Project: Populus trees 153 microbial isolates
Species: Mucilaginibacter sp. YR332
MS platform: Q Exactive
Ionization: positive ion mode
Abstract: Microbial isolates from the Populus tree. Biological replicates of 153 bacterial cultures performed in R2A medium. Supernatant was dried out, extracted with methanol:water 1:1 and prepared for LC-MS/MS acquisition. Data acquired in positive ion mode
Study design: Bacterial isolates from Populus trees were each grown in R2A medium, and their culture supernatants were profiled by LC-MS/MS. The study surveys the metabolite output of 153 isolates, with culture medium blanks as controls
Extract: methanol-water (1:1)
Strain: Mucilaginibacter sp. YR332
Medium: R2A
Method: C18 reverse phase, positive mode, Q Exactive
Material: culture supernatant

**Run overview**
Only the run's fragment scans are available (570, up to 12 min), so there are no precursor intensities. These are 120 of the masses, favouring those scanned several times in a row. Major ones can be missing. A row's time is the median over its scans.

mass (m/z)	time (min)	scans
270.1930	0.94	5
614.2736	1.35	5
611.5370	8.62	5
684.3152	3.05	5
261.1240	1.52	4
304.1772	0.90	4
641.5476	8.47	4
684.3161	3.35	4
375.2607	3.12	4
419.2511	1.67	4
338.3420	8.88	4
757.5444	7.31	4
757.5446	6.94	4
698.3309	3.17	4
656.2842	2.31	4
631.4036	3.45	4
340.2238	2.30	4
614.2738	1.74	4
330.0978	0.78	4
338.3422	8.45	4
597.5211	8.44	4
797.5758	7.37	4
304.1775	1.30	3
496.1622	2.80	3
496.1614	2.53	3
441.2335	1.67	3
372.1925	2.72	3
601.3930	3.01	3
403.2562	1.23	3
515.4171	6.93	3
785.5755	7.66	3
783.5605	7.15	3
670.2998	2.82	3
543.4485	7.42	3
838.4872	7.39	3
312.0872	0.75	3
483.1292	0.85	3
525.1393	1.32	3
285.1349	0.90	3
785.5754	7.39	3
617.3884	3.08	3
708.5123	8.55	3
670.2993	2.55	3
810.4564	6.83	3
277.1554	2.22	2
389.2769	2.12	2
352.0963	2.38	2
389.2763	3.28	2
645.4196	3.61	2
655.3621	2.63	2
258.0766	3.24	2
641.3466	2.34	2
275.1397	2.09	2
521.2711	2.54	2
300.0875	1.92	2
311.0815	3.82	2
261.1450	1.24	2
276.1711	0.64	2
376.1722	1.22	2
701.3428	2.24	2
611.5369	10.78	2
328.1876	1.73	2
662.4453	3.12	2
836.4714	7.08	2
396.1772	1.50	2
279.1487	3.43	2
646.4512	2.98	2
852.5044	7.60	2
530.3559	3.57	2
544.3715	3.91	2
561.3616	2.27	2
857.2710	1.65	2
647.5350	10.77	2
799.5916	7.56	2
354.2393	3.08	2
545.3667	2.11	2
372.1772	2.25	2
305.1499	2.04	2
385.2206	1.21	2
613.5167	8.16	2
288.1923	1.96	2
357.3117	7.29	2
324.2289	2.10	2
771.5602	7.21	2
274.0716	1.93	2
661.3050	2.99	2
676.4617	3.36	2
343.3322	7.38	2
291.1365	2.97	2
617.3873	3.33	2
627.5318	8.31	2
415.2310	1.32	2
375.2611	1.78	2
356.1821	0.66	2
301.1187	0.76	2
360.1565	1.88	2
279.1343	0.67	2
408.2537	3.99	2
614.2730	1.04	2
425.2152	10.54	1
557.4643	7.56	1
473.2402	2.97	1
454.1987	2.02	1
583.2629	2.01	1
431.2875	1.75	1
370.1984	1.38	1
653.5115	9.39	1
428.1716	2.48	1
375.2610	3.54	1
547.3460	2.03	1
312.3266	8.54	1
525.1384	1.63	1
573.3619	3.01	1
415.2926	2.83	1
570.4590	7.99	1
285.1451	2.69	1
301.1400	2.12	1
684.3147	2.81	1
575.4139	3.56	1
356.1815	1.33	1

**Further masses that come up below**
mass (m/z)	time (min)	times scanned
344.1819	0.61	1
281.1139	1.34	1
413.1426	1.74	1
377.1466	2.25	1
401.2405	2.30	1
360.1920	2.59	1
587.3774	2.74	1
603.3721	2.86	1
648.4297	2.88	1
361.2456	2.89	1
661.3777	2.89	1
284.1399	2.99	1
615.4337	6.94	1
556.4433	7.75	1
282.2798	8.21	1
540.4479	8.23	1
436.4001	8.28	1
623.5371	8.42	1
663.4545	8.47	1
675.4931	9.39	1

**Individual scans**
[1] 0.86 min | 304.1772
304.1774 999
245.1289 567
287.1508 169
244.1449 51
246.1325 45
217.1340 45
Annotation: Likely N=C(N)NCCCC1NC(=O)C(Cc2ccccc2)NC1=O or a close isomer (C15H21N5O2, [M+H]+). Class: Carboxylic acids and derivatives.
Assigned peaks: m/z 217.1340 C13H17N2O+ loss of C2H5N3O; m/z 244.1449 C14H18N3O+ loss of CH4N2O; m/z 245.1289 C14H17N2O2+ loss of CH5N3; m/z 287.1508 C15H19N4O2+ loss of NH3; m/z 304.1774 C15H22N5O2+ (precursor)

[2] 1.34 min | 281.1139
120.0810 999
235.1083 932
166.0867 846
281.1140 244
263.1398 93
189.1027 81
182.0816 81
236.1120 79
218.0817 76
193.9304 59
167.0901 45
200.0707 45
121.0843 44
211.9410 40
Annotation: C13H16N2O5, [M+H]+: Asp-Phe or an isomer (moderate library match). NC(CC(=O)O)C(=O)NC(Cc1ccccc1)C(=O)O.
Assigned peaks: m/z 120.0810 C8H10N+; m/z 166.0867 C9H12NO2+; m/z 189.1027 C11H13N2O+ loss of C2H4O4; m/z 200.0707 C12H10NO2+; m/z 218.0817 C12H12NO3+ loss of CH5NO2; m/z 235.1083 C12H15N2O3+ loss of CH2O2; m/z 281.1140 C13H17N2O5+ (precursor)

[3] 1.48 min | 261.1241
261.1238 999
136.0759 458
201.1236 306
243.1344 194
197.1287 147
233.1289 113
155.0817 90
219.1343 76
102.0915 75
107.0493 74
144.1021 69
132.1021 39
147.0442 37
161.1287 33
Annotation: cyclo(tyrosyl-prolyl), O=C1NC(Cc2ccc(O)cc2)C(=O)N2CCCC12 or a close isomer (C14H16N2O3, [M+H]+). Class: Carboxylic acids and derivatives.
Structure candidates for C14H16N2O3 [M+H]+, most likely first: cyclo(tyrosyl-prolyl), O=C1NC(Cc2ccc(O)cc2)C(=O)N2CCCC12 0.50; not listed 0.50
Assigned peaks: m/z 102.0915 C5H12NO+; m/z 107.0493 C7H7O+; m/z 136.0759 C8H10NO+; m/z 147.0442 C9H7O2+; m/z 155.0817 C7H11N2O2+; m/z 233.1289 C13H17N2O2+ loss of CO; m/z 261.1238 C14H17N2O3+ (precursor)

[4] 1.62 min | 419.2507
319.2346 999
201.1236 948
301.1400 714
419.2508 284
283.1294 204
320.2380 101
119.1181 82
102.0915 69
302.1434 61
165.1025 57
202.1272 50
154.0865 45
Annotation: [M+H]+ of C18H34N4O7; best candidate, uncertain: bisucaberin B, NCCCCCN(O)C(=O)CCC(=O)NCCCCCN(O)C(=O)CCC(=O)O. Class: Fatty Acyls.
Structure candidates for C18H34N4O7 [M+H]+, most likely first: bisucaberin B, NCCCCCN(O)C(=O)CCC(=O)NCCCCCN(O)C(=O)CCC(=O)O 0.60; not listed 0.40
Assigned peaks: m/z 102.0915 C5H12NO+; m/z 119.1181 C5H15N2O+; m/z 154.0865 C8H12NO2+; m/z 165.1025 C9H13N2O+; m/z 201.1236 C9H17N2O3+; m/z 301.1400 C13H21N2O6+; m/z 319.2346 C14H31N4O4+; m/z 419.2508 C18H35N4O7+ (precursor)

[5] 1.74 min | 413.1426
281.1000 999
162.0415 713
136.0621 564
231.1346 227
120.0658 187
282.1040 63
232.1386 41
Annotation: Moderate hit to N6-Threonylcarbamoyladenosine, CC(O)C(NC(=O)Nc1ncnc2c1ncn2C1OC(CO)C(O)C1O)C(=O)O; C15H20N6O8 as [M+H]+. The formula is firmer than the structure. Belongs to Nucleosides, nucleotides, and analogues > Purine nucleosides.
Assigned peaks: m/z 120.0658 C4H10NO3+; m/z 136.0621 C5H6N5+; m/z 162.0415 C6H4N5O+; m/z 281.1000 C10H13N6O4+

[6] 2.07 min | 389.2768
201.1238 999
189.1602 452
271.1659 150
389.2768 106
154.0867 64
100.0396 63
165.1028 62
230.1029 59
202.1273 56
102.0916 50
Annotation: Tentatively CCCC(=O)N(O)CCCCCNC(=O)CCC(=O)N(O)CCCCCN or a related isomer (C18H36N4O5, [M+H]+). Class: Fatty Acyls.
Structure candidates for C18H36N4O5 [M+H]+, most likely first: CCCC(=O)N(O)CCCCCNC(=O)CCC(=O)N(O)CCCCCN 0.32; not listed 0.68
Assigned peaks: m/z 100.0396 C4H6NO2+; m/z 102.0916 C5H12NO+; m/z 154.0867 C8H12NO2+; m/z 165.1028 C9H13N2O+; m/z 189.1602 C9H21N2O2+; m/z 201.1238 C9H17N2O3+; m/z 230.1029 C10H16NO5+; m/z 271.1659 C13H23N2O4+; m/z 389.2768 C18H37N4O5+ (precursor)

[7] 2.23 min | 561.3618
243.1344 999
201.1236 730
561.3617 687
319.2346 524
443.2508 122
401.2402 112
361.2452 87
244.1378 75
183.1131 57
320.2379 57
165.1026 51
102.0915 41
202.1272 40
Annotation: [M+H]+ of deferoxamine (C25H48N6O8); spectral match. CC(=O)N(O)CCCCCNC(=O)CCC(=O)N(O)CCCCCNC(=O)CCC(=O)N(O)CCCCCN. Class: Carboxylic acids and derivatives.
Assigned peaks: m/z 102.0915 C5H12NO+; m/z 165.1026 C9H13N2O+; m/z 183.1131 C9H15N2O2+; m/z 201.1236 C9H17N2O3+; m/z 243.1344 C11H19N2O4+ from *C(=O)CCC(=O)NCCCCCN(O)C(C)=O; m/z 319.2346 C14H31N4O4+ from *N(O)CCCCCNC(=O)CCC(=O)N(O)CCCCCN; m/z 361.2452 C16H33N4O5+; m/z 401.2402 C18H33N4O6+; m/z 443.2508 C20H35N4O7+; m/z 561.3617 C25H49N6O8+ (precursor)

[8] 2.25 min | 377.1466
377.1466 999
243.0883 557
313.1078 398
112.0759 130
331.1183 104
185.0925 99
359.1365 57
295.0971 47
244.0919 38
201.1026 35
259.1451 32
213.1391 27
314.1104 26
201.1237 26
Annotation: Riboflavin, Cc1cc2nc3c(=O)[nH]c(=O)nc-3n(CC(O)C(O)C(O)CO)c2cc1C or a close isomer (C17H20N4O6, [M+H]+).
Assigned peaks: m/z 112.0759 C6H10NO+; m/z 185.0925 C8H13N2O3+; m/z 201.1026 C12H13N2O+; m/z 201.1237 C9H17N2O3+; m/z 213.1391 C14H17N2+; m/z 243.0883 C12H11N4O2+; m/z 259.1451 C15H19N2O2+; m/z 359.1365 C17H19N4O5+ loss of H2O; m/z 377.1466 C17H21N4O6+ (precursor)

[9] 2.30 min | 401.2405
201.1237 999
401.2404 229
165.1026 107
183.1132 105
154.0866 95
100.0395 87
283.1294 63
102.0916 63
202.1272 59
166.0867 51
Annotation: [M+H]+ of C18H32N4O6. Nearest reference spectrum Bisucaberin, O=C1CCC(=O)N(O)CCCCCNC(=O)CCC(=O)N(O)CCCCCN1; the fit is partial, so an isomer is as likely.
Assigned peaks: m/z 100.0395 C4H6NO2+; m/z 154.0866 C8H12NO2+; m/z 165.1026 C9H13N2O+; m/z 166.0867 C9H12NO2+; m/z 183.1132 C9H15N2O2+; m/z 201.1237 C9H17N2O3+; m/z 283.1294 C13H19N2O5+; m/z 401.2404 C18H33N4O6+ (precursor)

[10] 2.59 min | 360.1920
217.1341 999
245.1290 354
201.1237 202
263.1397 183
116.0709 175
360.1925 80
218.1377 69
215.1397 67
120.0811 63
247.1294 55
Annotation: Tentatively Pro-Phe-Pro, O=C(NC(Cc1ccccc1)C(=O)N1CCCC1C(=O)O)C1CCCN1 or a related isomer (C19H25N3O4, [M+H]+). Class: Polypeptides.
Assigned peaks: m/z 116.0709 C5H10NO2+; m/z 120.0811 C8H10N+; m/z 201.1237 C9H17N2O3+; m/z 215.1397 C10H19N2O3+; m/z 217.1341 C13H17N2O+; m/z 245.1290 C14H17N2O2+; m/z 263.1397 C14H19N2O3+ loss of C5H7NO; m/z 360.1925 C19H26N3O4+ (precursor)

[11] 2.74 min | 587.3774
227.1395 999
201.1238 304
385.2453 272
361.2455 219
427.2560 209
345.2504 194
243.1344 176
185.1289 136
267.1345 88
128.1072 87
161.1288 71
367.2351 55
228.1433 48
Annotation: [M+H]+ of C27H50N6O8; best candidate, uncertain: CC(=O)NCCCCCNC(=O)CCC(=O)N(O)CCCCCNC(=O)CCC(=O)N(O)CCCCCNC(C)=O. Class: Fatty Acyls.
Structure candidates for C27H50N6O8 [M+H]+, most likely first: CC(=O)NCCCCCNC(=O)CCC(=O)N(O)CCCCCNC(=O)CCC(=O)N(O)CCCCCNC(C)=O 0.57; CC(=O)NCCCCCNC(=O)CCC(=O)NCCCCCN(O)C(=O)CCC(=O)NCCCCCN(O)C(C)=O 0.12; not listed 0.31
Assigned peaks: m/z 128.1072 C7H14NO+; m/z 161.1288 C7H17N2O2+; m/z 185.1289 C9H17N2O2+; m/z 201.1238 C9H17N2O3+; m/z 227.1395 C11H19N2O3+; m/z 243.1344 C11H19N2O4+; m/z 345.2504 C16H33N4O4+; m/z 361.2455 C16H33N4O5+; m/z 367.2351 C18H31N4O4+; m/z 385.2453 C18H33N4O5+; m/z 427.2560 C20H35N4O6+

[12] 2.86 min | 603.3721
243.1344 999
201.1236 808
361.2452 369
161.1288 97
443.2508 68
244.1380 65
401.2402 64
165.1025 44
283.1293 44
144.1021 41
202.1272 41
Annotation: Likely CC(=O)NCCCCCN(O)C(=O)CCC(=O)NCCCCCN(O)C(=O)CCC(=O)NCCCCCN(O)C(C)=O or a close isomer (C27H50N6O9, [M+H]+). Class: Fatty Acyls.
Structure candidates for C27H50N6O9 [M+H]+, most likely first: CC(=O)NCCCCCN(O)C(=O)CCC(=O)NCCCCCN(O)C(=O)CCC(=O)NCCCCCN(O)C(C)=O 0.19; not listed 0.81
Assigned peaks: m/z 144.1021 C7H14NO2+; m/z 161.1288 C7H17N2O2+; m/z 165.1025 C9H13N2O+; m/z 201.1236 C9H17N2O3+; m/z 243.1344 C11H19N2O4+; m/z 361.2452 C16H33N4O5+; m/z 401.2402 C18H33N4O6+; m/z 443.2508 C20H35N4O7+

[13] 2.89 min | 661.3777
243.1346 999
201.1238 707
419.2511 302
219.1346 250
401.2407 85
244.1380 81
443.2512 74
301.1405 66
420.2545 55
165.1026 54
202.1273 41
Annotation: [M+H]+ of C29H52N6O11; best candidate, uncertain: N-Succinyldesferrioxamine B, CC(=O)N(O)CCCCCNC(=O)CCC(=O)N(O)CCCCCNC(=O)CCC(=O)N(O)CCCCCNC(=O)CCC(=O)O.
Structure candidates for C29H52N6O11 [M+H]+, most likely first: N-Succinyldesferrioxamine B, CC(=O)N(O)CCCCCNC(=O)CCC(=O)N(O)CCCCCNC(=O)CCC(=O)N(O)CCCCCNC(=O)CCC(=O)O 0.52; not listed 0.48
Assigned peaks: m/z 165.1026 C9H13N2O+; m/z 201.1238 C9H17N2O3+; m/z 401.2407 C18H33N4O6+; m/z 419.2511 C18H35N4O7+; m/z 443.2512 C20H35N4O7+

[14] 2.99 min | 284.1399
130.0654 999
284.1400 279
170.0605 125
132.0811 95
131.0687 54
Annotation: Level 2: cyclo(L-Trp-L-Pro) | C16H17N3O2 | [M+H]+ | O=C1NC(Cc2c[nH]c3ccccc23)C(=O)N2CCCC12. Class: Organic acids and derivatives / Carboxylic acids and derivatives.
Assigned peaks: m/z 130.0654 C9H8N+ indolylmethyl (quinolinium); m/z 132.0811 C9H10N+ from *Cc1c[nH]c2ccccc12; m/z 170.0605 C11H8NO+; m/z 284.1400 C16H18N3O2+ (precursor)

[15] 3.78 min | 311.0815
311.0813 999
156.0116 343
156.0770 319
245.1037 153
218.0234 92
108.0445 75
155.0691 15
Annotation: [M+H]+ of Sulfadimethoxine (C12H14N4O4S); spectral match. COc1cc(NS(=O)(=O)c2ccc(N)cc2)nc(OC)n1. Class: Benzenoids > Benzene and substituted derivatives.
Assigned peaks: m/z 108.0445 C6H6NO+; m/z 156.0116 C6H6NO2S+ from *S(=O)(=O)c1ccc(N)cc1; m/z 156.0770 C6H10N3O2+ from *Nc1cc(OC)nc(OC)n1; m/z 218.0234 C6H8N3O4S+ from *S(=O)(=O)Nc1cc(OC)nc(OC)n1; m/z 245.1037 C12H13N4O2+ loss of H2O2S; m/z 311.0813 C12H15N4O4S+ (precursor)

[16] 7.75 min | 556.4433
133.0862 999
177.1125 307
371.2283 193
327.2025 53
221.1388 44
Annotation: Tentatively Octaethylene glycol monododecyl ether, CCCCCCCCCCCCOCCOCCOCCOCCOCCOCCOCCOCCO or a related isomer (C28H58O9, [M+NH4]+). Class: Organooxygen compounds.
Assigned peaks: m/z 133.0862 C6H13O3+; m/z 177.1125 C8H17O4+; m/z 221.1388 C10H21O5+; m/z 327.2025 C14H31O8+; m/z 371.2283 C16H35O9+

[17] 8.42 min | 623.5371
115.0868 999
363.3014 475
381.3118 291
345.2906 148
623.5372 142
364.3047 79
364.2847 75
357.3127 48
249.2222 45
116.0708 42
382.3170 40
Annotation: Tentatively CCCCCCCCCC=CCCCCCCCC(=O)OC(CCCCCC)CCCCCC(=O)NC(CCCN)C(=O)O or a related isomer (C37H70N2O5, [M+H]+). Class: Carboxylic acids and derivatives.
Assigned peaks: m/z 115.0868 C5H11N2O+; m/z 116.0708 C5H10NO2+; m/z 249.2222 C17H29O+; m/z 357.3127 C20H41N2O3+; m/z 363.3014 C22H39N2O2+; m/z 364.2847 C22H38NO3+; m/z 381.3118 C22H41N2O3+; m/z 623.5372 C37H71N2O5+ (precursor)

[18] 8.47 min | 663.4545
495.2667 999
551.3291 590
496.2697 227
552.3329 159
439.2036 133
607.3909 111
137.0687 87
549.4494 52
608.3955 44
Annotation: Likely Tris(2,4-di-tert-butylphenyl)phosphate, CC(C)(C)c1ccc(OP(=O)(Oc2ccc(C(C)(C)C)cc2C(C)(C)C)Oc2ccc(C(C)(C)C)cc2C(C)(C)C)c(C(C)(C)C)c1 (C42H63O4P, [M+H]+). Class: Organic phosphoric acids and derivatives.
Structure candidates for C42H63O4P [M+H]+, most likely first: Tris(2,4-di-tert-butylphenyl)phosphate, CC(C)(C)c1ccc(OP(=O)(Oc2ccc(C(C)(C)C)cc2C(C)(C)C)Oc2ccc(C(C)(C)C)cc2C(C)(C)C)c(C(C)(C)C)c1 0.81; not listed 0.19
Assigned peaks: m/z 439.2036 C26H32O4P+; m/z 495.2667 C30H40O4P+; m/z 551.3291 C34H48O4P+; m/z 607.3909 C38H56O4P+ loss of C4H8

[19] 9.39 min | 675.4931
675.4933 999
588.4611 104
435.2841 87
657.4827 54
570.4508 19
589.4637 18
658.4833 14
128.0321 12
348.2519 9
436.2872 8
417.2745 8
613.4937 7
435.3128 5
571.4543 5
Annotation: Tentatively CC(C)CCCCCCCC=CCCC(=O)OC(CCCCCCCCCCCC(C)C)CC(=O)NCC(=O)NC(CO)C(=O)O or a related isomer (C37H68N2O7, [M+Na]+). Class: Carboxylic acids and derivatives.
Structure candidates for C37H68N2O7 [M+Na]+, most likely first: CC(C)CCCCCCCC=CCCC(=O)OC(CCCCCCCCCCCC(C)C)CC(=O)NCC(=O)NC(CO)C(=O)O 0.38; CCCCCC=CCCCCCCCC(=O)OC(CCCCCCCC)CCCCCCCC(=O)NCC(=O)NC(CO)C(=O)O 0.13; CCCCCC=CCCCCCCCC(=O)OC(CCCCCCC)CCCCCCCCC(=O)NCC(=O)NC(CO)C(=O)O (in silico) 0.03; not listed 0.46
Assigned peaks: m/z 128.0321 C3H7NNaO3+; m/z 348.2519 C19H35NNaO3+; m/z 613.4937 C36H66N2NaO4+ loss of CH2O3; m/z 657.4827 C37H66N2NaO6+ loss of H2O; m/z 675.4933 C37H68N2NaO7+ (precursor)

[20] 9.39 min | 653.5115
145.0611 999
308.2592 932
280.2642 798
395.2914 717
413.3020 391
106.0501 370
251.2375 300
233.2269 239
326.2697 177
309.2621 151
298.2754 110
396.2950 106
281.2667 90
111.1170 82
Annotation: Appears at about the same time as scan 19, and together they fit one molecule, C37H68N2O7, as [M+Na]+ there and [M+H]+ here. From this scan alone: Tentatively CCCCCC=CCCCCCCCC(=O)OC(CCCCCCCC)CCCCCCCC(=O)NCC(=O)NC(CO)C(=O)O or a related isomer (C37H68N2O7, [M+H]+). Class: Carboxylic acids and derivatives.
Assigned peaks: m/z 106.0501 C3H8NO3+; m/z 111.1170 C8H15+; m/z 145.0611 C5H9N2O3+; m/z 233.2269 C17H29+; m/z 251.2375 C17H31O+; m/z 280.2642 C18H34NO+; m/z 298.2754 C18H36NO2+; m/z 308.2592 C19H34NO2+; m/z 326.2697 C19H36NO3+; m/z 395.2914 C22H39N2O4+; m/z 413.3020 C22H41N2O5+

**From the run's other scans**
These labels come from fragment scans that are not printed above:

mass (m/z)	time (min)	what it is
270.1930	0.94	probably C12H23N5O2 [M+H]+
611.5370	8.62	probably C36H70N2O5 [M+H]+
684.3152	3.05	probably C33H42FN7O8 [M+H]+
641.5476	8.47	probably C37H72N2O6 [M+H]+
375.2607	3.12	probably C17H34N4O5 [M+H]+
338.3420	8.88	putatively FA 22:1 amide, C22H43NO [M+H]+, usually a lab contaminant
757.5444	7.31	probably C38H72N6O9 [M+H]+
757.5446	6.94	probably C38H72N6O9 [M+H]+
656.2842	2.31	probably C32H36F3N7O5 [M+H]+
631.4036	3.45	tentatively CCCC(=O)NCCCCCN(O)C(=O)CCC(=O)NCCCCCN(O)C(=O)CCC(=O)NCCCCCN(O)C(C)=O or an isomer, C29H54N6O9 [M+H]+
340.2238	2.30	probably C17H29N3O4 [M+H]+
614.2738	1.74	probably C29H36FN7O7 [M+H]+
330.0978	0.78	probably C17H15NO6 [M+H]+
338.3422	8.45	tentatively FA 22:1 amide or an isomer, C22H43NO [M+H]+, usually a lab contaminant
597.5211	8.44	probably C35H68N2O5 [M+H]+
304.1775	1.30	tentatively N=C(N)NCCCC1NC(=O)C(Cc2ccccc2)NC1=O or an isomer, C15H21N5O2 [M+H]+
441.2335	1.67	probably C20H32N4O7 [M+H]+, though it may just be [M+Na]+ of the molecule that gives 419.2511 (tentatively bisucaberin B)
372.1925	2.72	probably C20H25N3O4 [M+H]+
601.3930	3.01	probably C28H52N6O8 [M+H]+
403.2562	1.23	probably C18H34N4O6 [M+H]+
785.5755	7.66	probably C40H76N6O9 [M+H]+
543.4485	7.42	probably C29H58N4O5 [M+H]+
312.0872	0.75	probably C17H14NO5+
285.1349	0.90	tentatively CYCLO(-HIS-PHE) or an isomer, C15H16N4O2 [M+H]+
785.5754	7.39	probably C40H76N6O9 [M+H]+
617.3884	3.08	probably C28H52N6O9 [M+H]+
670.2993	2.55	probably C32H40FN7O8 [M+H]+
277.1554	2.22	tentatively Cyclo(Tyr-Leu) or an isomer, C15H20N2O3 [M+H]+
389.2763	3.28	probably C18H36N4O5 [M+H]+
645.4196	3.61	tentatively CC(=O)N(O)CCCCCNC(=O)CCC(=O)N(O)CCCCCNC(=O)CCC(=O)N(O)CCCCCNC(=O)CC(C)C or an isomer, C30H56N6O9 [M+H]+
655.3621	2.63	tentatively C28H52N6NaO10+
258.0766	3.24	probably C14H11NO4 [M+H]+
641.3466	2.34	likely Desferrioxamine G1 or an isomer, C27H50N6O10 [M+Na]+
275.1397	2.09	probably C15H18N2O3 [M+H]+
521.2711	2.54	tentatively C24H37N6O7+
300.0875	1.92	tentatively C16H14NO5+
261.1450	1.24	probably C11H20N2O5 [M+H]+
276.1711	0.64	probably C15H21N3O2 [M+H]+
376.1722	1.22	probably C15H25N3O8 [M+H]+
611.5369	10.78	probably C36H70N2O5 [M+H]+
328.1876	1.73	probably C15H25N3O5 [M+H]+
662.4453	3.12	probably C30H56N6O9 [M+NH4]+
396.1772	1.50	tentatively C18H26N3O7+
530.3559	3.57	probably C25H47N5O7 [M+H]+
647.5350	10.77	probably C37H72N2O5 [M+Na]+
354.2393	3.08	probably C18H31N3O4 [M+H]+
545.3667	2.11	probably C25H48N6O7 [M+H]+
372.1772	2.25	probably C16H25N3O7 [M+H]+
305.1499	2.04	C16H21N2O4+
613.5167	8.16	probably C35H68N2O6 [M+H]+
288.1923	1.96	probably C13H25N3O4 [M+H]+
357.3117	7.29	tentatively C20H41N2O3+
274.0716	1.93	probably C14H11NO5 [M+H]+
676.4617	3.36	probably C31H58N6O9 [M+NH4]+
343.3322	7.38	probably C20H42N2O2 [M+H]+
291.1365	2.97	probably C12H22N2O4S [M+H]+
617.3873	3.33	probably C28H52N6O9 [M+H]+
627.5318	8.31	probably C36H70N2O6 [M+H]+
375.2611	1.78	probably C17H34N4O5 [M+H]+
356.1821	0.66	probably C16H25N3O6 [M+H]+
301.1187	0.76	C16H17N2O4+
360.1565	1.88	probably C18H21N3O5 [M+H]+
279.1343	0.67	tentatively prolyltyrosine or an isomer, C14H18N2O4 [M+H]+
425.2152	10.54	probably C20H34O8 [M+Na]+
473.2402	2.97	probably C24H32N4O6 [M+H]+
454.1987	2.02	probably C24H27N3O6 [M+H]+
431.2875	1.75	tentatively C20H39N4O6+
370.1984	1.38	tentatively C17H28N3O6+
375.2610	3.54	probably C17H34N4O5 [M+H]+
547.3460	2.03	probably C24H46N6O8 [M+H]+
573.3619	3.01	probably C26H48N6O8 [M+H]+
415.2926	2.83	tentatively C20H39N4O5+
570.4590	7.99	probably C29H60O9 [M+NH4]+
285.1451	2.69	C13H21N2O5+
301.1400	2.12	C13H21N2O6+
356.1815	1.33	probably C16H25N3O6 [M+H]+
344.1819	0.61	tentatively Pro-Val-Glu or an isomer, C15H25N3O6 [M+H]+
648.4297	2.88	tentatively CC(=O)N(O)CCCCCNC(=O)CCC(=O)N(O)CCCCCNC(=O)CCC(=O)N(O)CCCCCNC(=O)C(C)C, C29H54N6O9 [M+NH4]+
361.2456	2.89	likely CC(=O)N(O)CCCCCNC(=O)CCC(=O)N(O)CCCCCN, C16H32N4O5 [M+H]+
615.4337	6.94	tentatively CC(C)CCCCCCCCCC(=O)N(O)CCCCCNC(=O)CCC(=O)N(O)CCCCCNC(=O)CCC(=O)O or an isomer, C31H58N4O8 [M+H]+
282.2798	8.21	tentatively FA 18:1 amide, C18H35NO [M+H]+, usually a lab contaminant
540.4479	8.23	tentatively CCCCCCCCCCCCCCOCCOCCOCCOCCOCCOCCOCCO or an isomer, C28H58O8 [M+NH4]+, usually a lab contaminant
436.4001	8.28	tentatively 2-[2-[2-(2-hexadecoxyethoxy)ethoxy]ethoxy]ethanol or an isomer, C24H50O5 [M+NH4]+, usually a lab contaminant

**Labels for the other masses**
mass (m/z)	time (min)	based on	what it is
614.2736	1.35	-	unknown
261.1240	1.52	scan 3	cyclo(tyrosyl-prolyl) or an isomer, C14H16N2O3 [M+H]+
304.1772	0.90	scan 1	likely N=C(N)NCCCC1NC(=O)C(Cc2ccccc2)NC1=O or an isomer, C15H21N5O2 [M+H]+
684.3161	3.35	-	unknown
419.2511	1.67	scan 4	tentatively bisucaberin B, C18H34N4O7 [M+H]+
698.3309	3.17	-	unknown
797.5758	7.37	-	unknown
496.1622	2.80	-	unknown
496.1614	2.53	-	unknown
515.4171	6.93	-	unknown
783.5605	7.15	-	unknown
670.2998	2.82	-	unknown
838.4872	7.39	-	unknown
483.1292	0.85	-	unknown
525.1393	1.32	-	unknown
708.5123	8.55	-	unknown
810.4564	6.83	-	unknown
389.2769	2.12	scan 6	tentatively CCCC(=O)N(O)CCCCCNC(=O)CCC(=O)N(O)CCCCCN or an isomer, C18H36N4O5 [M+H]+
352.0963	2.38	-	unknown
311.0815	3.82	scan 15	putatively Sulfadimethoxine, C12H14N4O4S [M+H]+, often an added standard
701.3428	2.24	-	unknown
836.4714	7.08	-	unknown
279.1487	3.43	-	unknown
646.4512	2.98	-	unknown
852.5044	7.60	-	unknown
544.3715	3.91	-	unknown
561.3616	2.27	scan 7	putatively deferoxamine, C25H48N6O8 [M+H]+
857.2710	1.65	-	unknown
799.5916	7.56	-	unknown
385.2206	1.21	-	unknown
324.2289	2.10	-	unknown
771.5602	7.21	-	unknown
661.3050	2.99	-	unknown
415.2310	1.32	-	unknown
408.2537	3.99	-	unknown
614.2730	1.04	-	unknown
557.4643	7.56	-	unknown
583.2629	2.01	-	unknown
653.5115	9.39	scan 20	tentatively CCCCCC=CCCCCCCCC(=O)OC(CCCCCCCC)CCCCCCCC(=O)NCC(=O)NC(CO)C(=O)O or an isomer, C37H68N2O7 [M+H]+
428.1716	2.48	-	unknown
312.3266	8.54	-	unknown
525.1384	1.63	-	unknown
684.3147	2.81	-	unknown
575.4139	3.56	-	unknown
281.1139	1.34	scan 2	tentatively Asp-Phe or an isomer, C13H16N2O5 [M+H]+
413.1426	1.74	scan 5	tentatively N6-Threonylcarbamoyladenosine or an isomer, C15H20N6O8 [M+H]+
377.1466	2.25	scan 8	Riboflavin or an isomer, C17H20N4O6 [M+H]+
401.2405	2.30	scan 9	tentatively Bisucaberin or an isomer, C18H32N4O6 [M+H]+
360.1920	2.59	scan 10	tentatively Pro-Phe-Pro or an isomer, C19H25N3O4 [M+H]+
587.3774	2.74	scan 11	tentatively CC(=O)NCCCCCNC(=O)CCC(=O)N(O)CCCCCNC(=O)CCC(=O)N(O)CCCCCNC(C)=O, C27H50N6O8 [M+H]+
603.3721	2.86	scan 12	likely CC(=O)NCCCCCN(O)C(=O)CCC(=O)NCCCCCN(O)C(=O)CCC(=O)NCCCCCN(O)C(C)=O or an isomer, C27H50N6O9 [M+H]+
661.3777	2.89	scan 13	tentatively N-Succinyldesferrioxamine B, C29H52N6O11 [M+H]+
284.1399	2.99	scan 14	putatively cyclo(L-Trp-L-Pro), C16H17N3O2 [M+H]+
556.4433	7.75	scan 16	tentatively Octaethylene glycol monododecyl ether or an isomer, C28H58O9 [M+NH4]+, usually a lab contaminant
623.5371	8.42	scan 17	tentatively CCCCCCCCCC=CCCCCCCCC(=O)OC(CCCCCC)CCCCCC(=O)NC(CCCN)C(=O)O or an isomer, C37H70N2O5 [M+H]+
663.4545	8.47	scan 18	likely Tris(2,4-di-tert-butylphenyl)phosphate, C42H63O4P [M+H]+, usually a lab contaminant
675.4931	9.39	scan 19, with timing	tentatively CC(C)CCCCCCCC=CCCC(=O)OC(CCCCCCCCCCCC(C)C)CC(=O)NCC(=O)NC(CO)C(=O)O or an isomer, C37H68N2O7 [M+Na]+, though it may just be [M+Na]+ of the molecule that gives 653.5115 (C37H68N2O7)

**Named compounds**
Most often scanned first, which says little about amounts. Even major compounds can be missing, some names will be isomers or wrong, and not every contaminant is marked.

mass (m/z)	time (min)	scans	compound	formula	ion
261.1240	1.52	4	cyclo(tyrosyl-prolyl) or an isomer	C14H16N2O3	[M+H]+
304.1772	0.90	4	likely N=C(N)NCCCC1NC(=O)C(Cc2ccccc2)NC1=O or an isomer	C15H21N5O2	[M+H]+
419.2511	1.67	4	tentatively bisucaberin B	C18H34N4O7	[M+H]+
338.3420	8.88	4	putatively FA 22:1 amide, usually a lab contaminant	C22H43NO	[M+H]+
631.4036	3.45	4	tentatively CCCC(=O)NCCCCCN(O)C(=O)CCC(=O)NCCCCCN(O)C(=O)CCC(=O)NCCCCCN(O)C(C)=O or an isomer	C29H54N6O9	[M+H]+
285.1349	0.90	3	tentatively CYCLO(-HIS-PHE) or an isomer	C15H16N4O2	[M+H]+
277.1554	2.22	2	tentatively Cyclo(Tyr-Leu) or an isomer	C15H20N2O3	[M+H]+
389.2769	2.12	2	tentatively CCCC(=O)N(O)CCCCCNC(=O)CCC(=O)N(O)CCCCCN or an isomer	C18H36N4O5	[M+H]+
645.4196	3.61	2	tentatively CC(=O)N(O)CCCCCNC(=O)CCC(=O)N(O)CCCCCNC(=O)CCC(=O)N(O)CCCCCNC(=O)CC(C)C or an isomer	C30H56N6O9	[M+H]+
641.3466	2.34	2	likely Desferrioxamine G1 or an isomer	C27H50N6O10	[M+Na]+
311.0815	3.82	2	putatively Sulfadimethoxine, often an added standard	C12H14N4O4S	[M+H]+
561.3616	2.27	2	putatively deferoxamine	C25H48N6O8	[M+H]+
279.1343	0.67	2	tentatively prolyltyrosine or an isomer	C14H18N2O4	[M+H]+
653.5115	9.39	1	tentatively CCCCCC=CCCCCCCCC(=O)OC(CCCCCCCC)CCCCCCCC(=O)NCC(=O)NC(CO)C(=O)O or an isomer	C37H68N2O7	[M+H]+
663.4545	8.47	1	likely Tris(2,4-di-tert-butylphenyl)phosphate, usually a lab contaminant	C42H63O4P	[M+H]+
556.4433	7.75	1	tentatively Octaethylene glycol monododecyl ether or an isomer, usually a lab contaminant	C28H58O9	[M+NH4]+
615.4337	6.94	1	tentatively CC(C)CCCCCCCCCC(=O)N(O)CCCCCNC(=O)CCC(=O)N(O)CCCCCNC(=O)CCC(=O)O or an isomer	C31H58N4O8	[M+H]+
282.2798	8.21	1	tentatively FA 18:1 amide, usually a lab contaminant	C18H35NO	[M+H]+
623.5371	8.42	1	tentatively CCCCCCCCCC=CCCCCCCCC(=O)OC(CCCCCC)CCCCCC(=O)NC(CCCN)C(=O)O or an isomer	C37H70N2O5	[M+H]+
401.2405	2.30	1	tentatively Bisucaberin or an isomer	C18H32N4O6	[M+H]+
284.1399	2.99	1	putatively cyclo(L-Trp-L-Pro)	C16H17N3O2	[M+H]+
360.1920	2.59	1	tentatively Pro-Phe-Pro or an isomer	C19H25N3O4	[M+H]+
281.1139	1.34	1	tentatively Asp-Phe or an isomer	C13H16N2O5	[M+H]+
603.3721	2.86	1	likely CC(=O)NCCCCCN(O)C(=O)CCC(=O)NCCCCCN(O)C(=O)CCC(=O)NCCCCCN(O)C(C)=O or an isomer	C27H50N6O9	[M+H]+
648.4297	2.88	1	tentatively CC(=O)N(O)CCCCCNC(=O)CCC(=O)N(O)CCCCCNC(=O)CCC(=O)N(O)CCCCCNC(=O)C(C)C	C29H54N6O9	[M+NH4]+
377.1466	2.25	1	Riboflavin or an isomer	C17H20N4O6	[M+H]+
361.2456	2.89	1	likely CC(=O)N(O)CCCCCNC(=O)CCC(=O)N(O)CCCCCN	C16H32N4O5	[M+H]+
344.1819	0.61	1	tentatively Pro-Val-Glu or an isomer	C15H25N3O6	[M+H]+
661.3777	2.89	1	tentatively N-Succinyldesferrioxamine B	C29H52N6O11	[M+H]+
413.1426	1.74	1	tentatively N6-Threonylcarbamoyladenosine or an isomer	C15H20N6O8	[M+H]+
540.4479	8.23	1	tentatively CCCCCCCCCCCCCCOCCOCCOCCOCCOCCOCCOCCO or an isomer, usually a lab contaminant	C28H58O8	[M+NH4]+
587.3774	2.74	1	tentatively CC(=O)NCCCCCNC(=O)CCC(=O)N(O)CCCCCNC(=O)CCC(=O)N(O)CCCCCNC(C)=O	C27H50N6O8	[M+H]+
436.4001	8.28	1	tentatively 2-[2-[2-(2-hexadecoxyethoxy)ethoxy]ethoxy]ethanol or an isomer, usually a lab contaminant	C24H50O5	[M+NH4]+